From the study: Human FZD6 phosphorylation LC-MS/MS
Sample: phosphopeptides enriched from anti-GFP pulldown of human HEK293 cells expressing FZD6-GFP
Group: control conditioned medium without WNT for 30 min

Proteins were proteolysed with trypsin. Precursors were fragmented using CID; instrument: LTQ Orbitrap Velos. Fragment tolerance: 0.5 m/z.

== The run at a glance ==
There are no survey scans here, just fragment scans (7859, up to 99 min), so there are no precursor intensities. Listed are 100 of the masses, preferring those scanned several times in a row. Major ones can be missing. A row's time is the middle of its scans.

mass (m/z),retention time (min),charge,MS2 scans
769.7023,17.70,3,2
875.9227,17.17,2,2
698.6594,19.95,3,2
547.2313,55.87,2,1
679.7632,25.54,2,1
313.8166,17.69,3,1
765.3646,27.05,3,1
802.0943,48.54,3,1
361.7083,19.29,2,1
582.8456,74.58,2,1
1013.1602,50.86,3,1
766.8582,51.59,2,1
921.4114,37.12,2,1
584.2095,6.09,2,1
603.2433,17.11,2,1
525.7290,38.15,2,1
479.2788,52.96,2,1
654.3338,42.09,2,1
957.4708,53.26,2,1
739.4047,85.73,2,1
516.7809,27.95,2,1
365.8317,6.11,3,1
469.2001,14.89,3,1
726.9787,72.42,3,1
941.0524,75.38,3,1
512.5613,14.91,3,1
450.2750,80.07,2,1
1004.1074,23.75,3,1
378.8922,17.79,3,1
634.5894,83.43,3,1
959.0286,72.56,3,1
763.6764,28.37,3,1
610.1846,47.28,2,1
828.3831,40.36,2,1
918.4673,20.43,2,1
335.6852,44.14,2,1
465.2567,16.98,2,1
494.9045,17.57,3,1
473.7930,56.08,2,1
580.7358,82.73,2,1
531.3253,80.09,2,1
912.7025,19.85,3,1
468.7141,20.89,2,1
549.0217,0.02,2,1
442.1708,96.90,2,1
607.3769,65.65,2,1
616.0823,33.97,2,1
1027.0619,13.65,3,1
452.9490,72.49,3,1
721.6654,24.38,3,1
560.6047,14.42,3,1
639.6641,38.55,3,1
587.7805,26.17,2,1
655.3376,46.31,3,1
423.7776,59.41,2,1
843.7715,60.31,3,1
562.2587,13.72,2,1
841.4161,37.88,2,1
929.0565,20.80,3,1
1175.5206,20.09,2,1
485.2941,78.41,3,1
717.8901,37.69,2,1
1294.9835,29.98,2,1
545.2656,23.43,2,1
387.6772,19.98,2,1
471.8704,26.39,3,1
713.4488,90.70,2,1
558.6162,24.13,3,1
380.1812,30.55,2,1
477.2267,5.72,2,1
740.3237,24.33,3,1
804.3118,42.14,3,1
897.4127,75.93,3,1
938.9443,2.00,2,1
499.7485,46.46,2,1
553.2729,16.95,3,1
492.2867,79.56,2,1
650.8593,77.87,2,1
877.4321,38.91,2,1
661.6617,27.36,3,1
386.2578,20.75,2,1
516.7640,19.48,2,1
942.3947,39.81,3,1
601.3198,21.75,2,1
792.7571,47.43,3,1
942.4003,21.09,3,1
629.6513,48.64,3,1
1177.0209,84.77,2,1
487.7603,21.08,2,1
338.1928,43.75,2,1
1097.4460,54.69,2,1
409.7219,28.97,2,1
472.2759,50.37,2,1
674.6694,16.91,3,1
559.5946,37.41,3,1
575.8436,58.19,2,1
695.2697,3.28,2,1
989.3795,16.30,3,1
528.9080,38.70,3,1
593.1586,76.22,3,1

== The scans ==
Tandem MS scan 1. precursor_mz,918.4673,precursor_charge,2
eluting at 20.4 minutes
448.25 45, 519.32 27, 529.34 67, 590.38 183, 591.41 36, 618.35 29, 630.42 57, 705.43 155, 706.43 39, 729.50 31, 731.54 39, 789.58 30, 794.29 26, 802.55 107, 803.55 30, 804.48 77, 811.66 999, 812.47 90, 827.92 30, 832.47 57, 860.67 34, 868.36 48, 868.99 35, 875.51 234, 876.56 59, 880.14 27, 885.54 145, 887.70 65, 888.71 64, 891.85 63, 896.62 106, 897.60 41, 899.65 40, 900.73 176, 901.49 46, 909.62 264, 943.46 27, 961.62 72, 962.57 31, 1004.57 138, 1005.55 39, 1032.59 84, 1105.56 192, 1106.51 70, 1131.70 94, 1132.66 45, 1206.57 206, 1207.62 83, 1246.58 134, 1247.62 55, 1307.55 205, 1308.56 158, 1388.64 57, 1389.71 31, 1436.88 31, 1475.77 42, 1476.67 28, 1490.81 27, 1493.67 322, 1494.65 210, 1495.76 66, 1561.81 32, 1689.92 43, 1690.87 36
Sequence: TLKGETTTEAVDAATAEK
Confidence in the match: 99%
Fragment ions: 448.25 (y4); 519.32 (y5); 529.34 (b5); 590.38 (y6); 591.41 (y6 13C); 630.42 (b6); 705.43 (y7); 706.43 (y7 13C); 731.54 (b7); 802.55 (y16-18^2); 811.66 (y16^2); 832.47 (b8); 875.51 (y9); 876.56 (y9 13C); 909.62 (precursor-18^2); 943.46 (b9-18); 961.62 (b9); 962.57 (b9 13C); 1004.57 (y10); 1005.55 (y10 13C); 1032.59 (b10); 1105.56 (y11); 1106.51 (y11 13C); 1131.70 (b11); 1132.66 (b11 13C); 1206.57 (y12); 1207.62 (y12 13C); 1246.58 (b12); 1247.62 (b12 13C); 1307.55 (y13); 1308.56 (y13 13C); 1388.64 (b14); 1389.71 (b14 13C); 1436.88 (y14); 1475.77 (y15-18); 1493.67 (y15); 1494.65 (y15 13C); 1689.92 (b17); 1690.87 (b17 13C)

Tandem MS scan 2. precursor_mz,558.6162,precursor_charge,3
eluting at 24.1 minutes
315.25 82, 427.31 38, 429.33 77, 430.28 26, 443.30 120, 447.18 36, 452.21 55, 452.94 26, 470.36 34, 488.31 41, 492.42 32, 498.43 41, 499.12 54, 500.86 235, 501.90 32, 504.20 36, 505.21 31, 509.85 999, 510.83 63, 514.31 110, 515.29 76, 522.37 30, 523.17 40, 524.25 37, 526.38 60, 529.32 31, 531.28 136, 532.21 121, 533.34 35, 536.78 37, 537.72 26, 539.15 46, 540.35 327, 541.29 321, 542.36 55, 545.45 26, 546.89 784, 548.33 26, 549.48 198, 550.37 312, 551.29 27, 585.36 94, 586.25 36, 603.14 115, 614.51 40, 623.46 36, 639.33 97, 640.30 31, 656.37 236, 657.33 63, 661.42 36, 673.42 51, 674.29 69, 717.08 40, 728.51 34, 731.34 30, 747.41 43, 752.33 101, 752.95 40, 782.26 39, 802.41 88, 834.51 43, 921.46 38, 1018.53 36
Sequence: SNNLQVPSSSEPSSLK
Confidence in the match: 85%
Fragment ions: 429.33 (b4); 430.28 (b4 13C); 500.86 (y10-18^2); 509.85 (y10^2); 514.31 (y5-17); 531.28 (y5); 540.35 (b5-17); 550.37 (y11-18^2); 623.46 (y12^2); 639.33 (b6-17); 640.30 (b6-17 13C); 656.37 (b6); 657.33 (b6 13C); 747.41 (y7); 834.51 (y8); 921.46 (y9); 1018.53 (y10)

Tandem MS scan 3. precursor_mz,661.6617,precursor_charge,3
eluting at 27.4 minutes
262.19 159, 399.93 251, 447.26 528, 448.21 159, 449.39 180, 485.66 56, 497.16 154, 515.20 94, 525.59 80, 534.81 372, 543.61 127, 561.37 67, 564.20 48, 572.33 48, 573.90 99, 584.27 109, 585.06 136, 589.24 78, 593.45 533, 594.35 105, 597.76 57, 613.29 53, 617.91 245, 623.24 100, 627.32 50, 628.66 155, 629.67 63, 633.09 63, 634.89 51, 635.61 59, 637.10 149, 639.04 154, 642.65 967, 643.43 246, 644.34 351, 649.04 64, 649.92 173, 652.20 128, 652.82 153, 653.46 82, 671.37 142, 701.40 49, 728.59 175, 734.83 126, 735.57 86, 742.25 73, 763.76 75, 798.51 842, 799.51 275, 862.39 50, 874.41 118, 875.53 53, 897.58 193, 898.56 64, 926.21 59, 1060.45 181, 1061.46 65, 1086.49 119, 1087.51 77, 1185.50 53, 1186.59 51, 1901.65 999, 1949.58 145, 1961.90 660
Sequence: EQQEPSSGGSVVPTVQEPK
Confidence in the match: 90%
Fragment ions: 399.93 (y7^2); 449.39 (y8^2); 497.16 (b4-18); 515.20 (b4); 534.81 (b11-18^2); 543.61 (b11^2); 584.27 (b12-18^2 or a5); 593.45 (b12^2); 633.09 (b13-18^2); 642.65 (y13^2); 671.37 (a6); 701.40 (y6); 734.83 (y15^2); 742.25 (b15^2); 798.51 (y7); 897.58 (y8); 898.56 (y8 13C); 1086.49 (b11); 1087.51 (b11 13C); 1185.50 (b12)

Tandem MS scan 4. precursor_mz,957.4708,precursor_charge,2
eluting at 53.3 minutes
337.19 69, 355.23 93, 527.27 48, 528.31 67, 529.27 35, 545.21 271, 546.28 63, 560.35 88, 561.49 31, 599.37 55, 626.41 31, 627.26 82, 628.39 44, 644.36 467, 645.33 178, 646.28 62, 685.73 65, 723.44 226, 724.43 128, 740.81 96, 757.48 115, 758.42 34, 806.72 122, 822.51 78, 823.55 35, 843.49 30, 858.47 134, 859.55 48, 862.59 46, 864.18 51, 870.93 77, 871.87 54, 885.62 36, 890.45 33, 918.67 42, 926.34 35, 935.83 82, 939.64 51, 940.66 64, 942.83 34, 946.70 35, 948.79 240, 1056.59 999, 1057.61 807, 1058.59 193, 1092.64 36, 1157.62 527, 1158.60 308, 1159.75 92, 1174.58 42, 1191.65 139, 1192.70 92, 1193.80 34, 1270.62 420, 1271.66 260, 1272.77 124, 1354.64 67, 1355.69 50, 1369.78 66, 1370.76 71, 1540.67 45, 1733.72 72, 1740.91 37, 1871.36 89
Sequence: [Acetyl]-MENQVLTPHVYWAQR
Confidence in the match: 99%
Fragment ions: 527.27 (b4-18); 528.31 (b4-17); 545.21 (b4); 546.28 (b4 13C); 560.35 (y4); 561.49 (y4 13C); 626.41 (b5-18); 627.26 (b5-17); 628.39 (b5-17 13C); 644.36 (b5); 645.33 (b5 13C); 723.44 (y5); 724.43 (y5 13C); 757.48 (b6); 758.42 (b6 13C); 806.72 (y13^2 or b13^2); 822.51 (y6); 823.55 (y6 13C); 858.47 (b7); 859.55 (b7 13C); 948.79 (precursor-18^2); 1056.59 (y8); 1057.61 (y8 13C); 1092.64 (b9); 1157.62 (y9); 1158.60 (y9 13C); 1174.58 (b10-17); 1191.65 (b10); 1192.70 (b10 13C); 1270.62 (y10); 1271.66 (y10 13C); 1354.64 (b11); 1355.69 (b11 13C); 1369.78 (y11); 1540.67 (b12); 1740.91 (y14)

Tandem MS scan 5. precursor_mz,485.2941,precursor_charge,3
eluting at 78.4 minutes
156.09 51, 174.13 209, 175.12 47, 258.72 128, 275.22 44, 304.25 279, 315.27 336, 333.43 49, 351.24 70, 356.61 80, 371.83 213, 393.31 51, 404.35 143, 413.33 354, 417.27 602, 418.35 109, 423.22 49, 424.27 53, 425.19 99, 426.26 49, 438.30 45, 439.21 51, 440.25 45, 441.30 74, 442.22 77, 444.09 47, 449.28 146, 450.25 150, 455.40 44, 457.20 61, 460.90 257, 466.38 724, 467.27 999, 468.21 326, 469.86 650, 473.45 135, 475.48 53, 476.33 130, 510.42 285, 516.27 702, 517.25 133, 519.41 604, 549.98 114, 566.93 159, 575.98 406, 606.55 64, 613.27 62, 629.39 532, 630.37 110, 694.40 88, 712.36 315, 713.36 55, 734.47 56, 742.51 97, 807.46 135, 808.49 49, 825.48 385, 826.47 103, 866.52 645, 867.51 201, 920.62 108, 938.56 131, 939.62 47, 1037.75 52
Sequence: ELLQEVIIVLER
Confidence in the match: 99%
Fragment ions: 258.72 (y4^2); 304.25 (y2); 315.27 (y5^2); 356.61 (b6^2); 371.83 (y6^2); 404.35 (b7-18^2); 413.33 (b7^2); 417.27 (y3); 418.35 (y3 13C); 460.90 (b8-18^2); 467.27 (b4-17); 468.21 (b4-17 13C); 469.86 (b8^2); 510.42 (b9-18^2); 516.27 (y4); 517.25 (y4 13C); 519.41 (b9^2); 549.98 (y9^2); 566.93 (b10-18^2); 575.98 (b10^2); 606.55 (y10^2); 613.27 (b5); 629.39 (y5); 630.37 (y5 13C); 694.40 (b6-18); 712.36 (b6); 713.36 (b6 13C); 742.51 (y6); 807.46 (b7-18); 825.48 (b7); 826.47 (b7 13C); 938.56 (b8); 939.62 (b8 13C); 1037.75 (b9)

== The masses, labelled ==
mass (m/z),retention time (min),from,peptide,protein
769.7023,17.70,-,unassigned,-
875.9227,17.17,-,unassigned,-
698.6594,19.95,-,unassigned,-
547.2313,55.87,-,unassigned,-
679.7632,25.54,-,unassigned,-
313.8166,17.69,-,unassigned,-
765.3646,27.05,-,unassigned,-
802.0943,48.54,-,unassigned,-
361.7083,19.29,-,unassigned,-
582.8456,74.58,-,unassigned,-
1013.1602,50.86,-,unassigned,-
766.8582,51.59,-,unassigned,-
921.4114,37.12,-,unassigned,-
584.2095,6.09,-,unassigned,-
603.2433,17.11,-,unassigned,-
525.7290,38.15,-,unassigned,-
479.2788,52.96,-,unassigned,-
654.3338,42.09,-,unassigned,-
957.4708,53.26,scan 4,[Acetyl]-MENQVLTPHVYWAQR,HACD3
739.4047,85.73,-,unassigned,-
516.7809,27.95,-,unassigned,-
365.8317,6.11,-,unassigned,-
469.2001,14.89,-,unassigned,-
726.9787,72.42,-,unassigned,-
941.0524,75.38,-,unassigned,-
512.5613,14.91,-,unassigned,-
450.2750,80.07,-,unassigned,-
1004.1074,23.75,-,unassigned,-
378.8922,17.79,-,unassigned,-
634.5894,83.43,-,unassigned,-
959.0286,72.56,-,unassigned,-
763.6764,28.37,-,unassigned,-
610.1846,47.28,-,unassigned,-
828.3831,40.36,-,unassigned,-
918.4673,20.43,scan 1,TLKGETTTEAVDAATAEK,"spg of Streptococcus sp., a contaminant"
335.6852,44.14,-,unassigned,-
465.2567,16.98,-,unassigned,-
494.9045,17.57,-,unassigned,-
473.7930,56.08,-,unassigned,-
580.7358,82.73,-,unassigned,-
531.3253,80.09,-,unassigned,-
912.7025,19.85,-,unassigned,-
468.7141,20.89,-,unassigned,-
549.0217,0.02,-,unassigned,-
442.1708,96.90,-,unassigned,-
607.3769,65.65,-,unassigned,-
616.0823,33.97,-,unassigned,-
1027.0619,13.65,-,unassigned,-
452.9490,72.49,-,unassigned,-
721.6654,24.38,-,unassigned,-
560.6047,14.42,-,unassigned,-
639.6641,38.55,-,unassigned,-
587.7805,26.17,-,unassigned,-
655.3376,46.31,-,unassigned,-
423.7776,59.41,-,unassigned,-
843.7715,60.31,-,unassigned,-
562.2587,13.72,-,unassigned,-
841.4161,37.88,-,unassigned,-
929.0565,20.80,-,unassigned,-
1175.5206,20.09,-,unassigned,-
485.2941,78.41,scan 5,ELLQEVIIVLER,TRIM21
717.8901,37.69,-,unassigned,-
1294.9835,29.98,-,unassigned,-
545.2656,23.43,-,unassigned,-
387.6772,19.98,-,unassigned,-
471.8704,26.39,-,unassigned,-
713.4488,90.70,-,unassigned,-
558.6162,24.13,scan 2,SNNLQVPSSSEPSSLK,FZD6
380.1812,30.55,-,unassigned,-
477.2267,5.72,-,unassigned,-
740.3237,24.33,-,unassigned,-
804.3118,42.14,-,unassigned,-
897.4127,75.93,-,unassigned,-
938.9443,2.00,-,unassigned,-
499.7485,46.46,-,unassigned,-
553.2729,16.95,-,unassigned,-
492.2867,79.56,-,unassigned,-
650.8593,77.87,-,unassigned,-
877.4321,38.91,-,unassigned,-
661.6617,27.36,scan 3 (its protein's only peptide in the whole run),EQQEPSSGGSVVPTVQEPK,TMX3 (rests on one peptide)
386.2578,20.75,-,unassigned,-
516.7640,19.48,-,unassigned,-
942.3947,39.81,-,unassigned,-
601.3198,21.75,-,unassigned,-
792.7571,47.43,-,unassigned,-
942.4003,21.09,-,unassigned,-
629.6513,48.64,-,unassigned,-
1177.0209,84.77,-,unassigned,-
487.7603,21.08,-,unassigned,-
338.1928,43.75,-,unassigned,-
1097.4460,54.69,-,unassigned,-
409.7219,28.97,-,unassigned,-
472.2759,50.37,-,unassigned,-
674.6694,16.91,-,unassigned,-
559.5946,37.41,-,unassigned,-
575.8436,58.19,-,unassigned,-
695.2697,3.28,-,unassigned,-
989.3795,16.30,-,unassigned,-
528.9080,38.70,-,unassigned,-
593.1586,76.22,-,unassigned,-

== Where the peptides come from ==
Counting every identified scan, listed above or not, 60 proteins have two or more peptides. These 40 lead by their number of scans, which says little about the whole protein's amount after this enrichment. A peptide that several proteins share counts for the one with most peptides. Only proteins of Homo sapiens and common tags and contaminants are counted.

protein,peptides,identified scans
"Immunoglobulin G-binding protein G (spg, P06654, Streptococcus sp.), a common contaminant",41,780
"Y-box-binding protein 1 (YBX1, P67809)",4,39
"Trypsin (P00761, Sus scrofa), a common contaminant",8,36
"Stress-70 protein, mitochondrial (HSPA9, P38646)",15,24
"Alpha-S1-casein (CSN1S1, P02662, Bos taurus), a common contaminant",4,22
"E3 ubiquitin-protein ligase TRIM21 (TRIM21, P19474)",10,15
"Frizzled-6 (FZD6, O60353)",13,14
"Keratin, type II cytoskeletal 1 (KRT1, P04264), a common contaminant",12,14
"Keratin, type I cytoskeletal 9 (KRT9, P35527), a common contaminant",10,14
"Keratin, type I cytoskeletal 10 (KRT10, P13645), a common contaminant",10,11
"Tubulin beta-4B chain (TUBB4B, P68371)",7,10
"Keratin, type II cytoskeletal 2 epidermal (KRT2, P35908), a common contaminant",9,9
"Chymotrypsinogen A (P00766, Bos taurus), a common contaminant",6,8
"Endoplasmic reticulum chaperone BiP (HSPA5, P11021)",5,8
"Myb-binding protein 1A (MYBBP1A, Q9BQG0)",6,7
"Heat shock 70 kDa protein 1A (HSPA1A, P0DMV8)",6,7
"Albumin (ALB, P02769, Bos taurus), a common contaminant",5,6
"Very-long-chain (3R)-3-hydroxyacyl-CoA dehydratase 3 (HACD3, Q9P035)",4,6
"Histone H4 (H4C1, P62805)",4,5
"Large ribosomal subunit protein P2 (RPLP2, P05387)",4,5
"Dermcidin (DCD, P81605), a common contaminant",3,5
"Transducin-like enhancer protein 3 (TLE3, Q04726)",4,4
"Keratin, type I cytoskeletal 18 (KRT18, P05783)",4,4
"Galectin-3-binding protein (LGALS3BP, Q08380)",4,4
"Treacle protein (TCOF1, Q13428)",3,4
"Bcl-2-associated transcription factor 1 (BCLAF1, Q9NYF8)",2,4
"Large ribosomal subunit protein uL30 (RPL7, P18124)",3,3
"Serine/arginine repetitive matrix protein 2 (SRRM2, Q9UQ35)",3,3
"Tight junction protein 2 (TJP2, Q9UDY2)",3,3
"GrpE protein homolog 1, mitochondrial (GRPEL1, Q9HAV7)",2,3
"Heat shock cognate 71 kDa protein (HSPA8, P11142)",2,3
"Ubiquitin-ribosomal protein eL40 fusion protein (UBA52, P62987) (or a close relative)",2,3
"26S proteasome non-ATPase regulatory subunit 2 (PSMD2, Q13200)",2,3
"Elongation factor 1-gamma (EEF1G, P26641)",2,3
"Actin, cytoplasmic 2 (ACTG1, P63261) (or a close relative)",2,2
"Large ribosomal subunit protein uL1 (RPL10A, P62906)",2,2
"Large ribosomal subunit protein eL6 (RPL6, Q02878)",2,2
"Thyroid hormone receptor-associated protein 3 (THRAP3, Q9Y2W1)",2,2
"Sodium/potassium-transporting ATPase subunit alpha-1 (ATP1A1, P05023)",2,2
"Unconventional myosin-IXb (MYO9B, Q13459)",2,2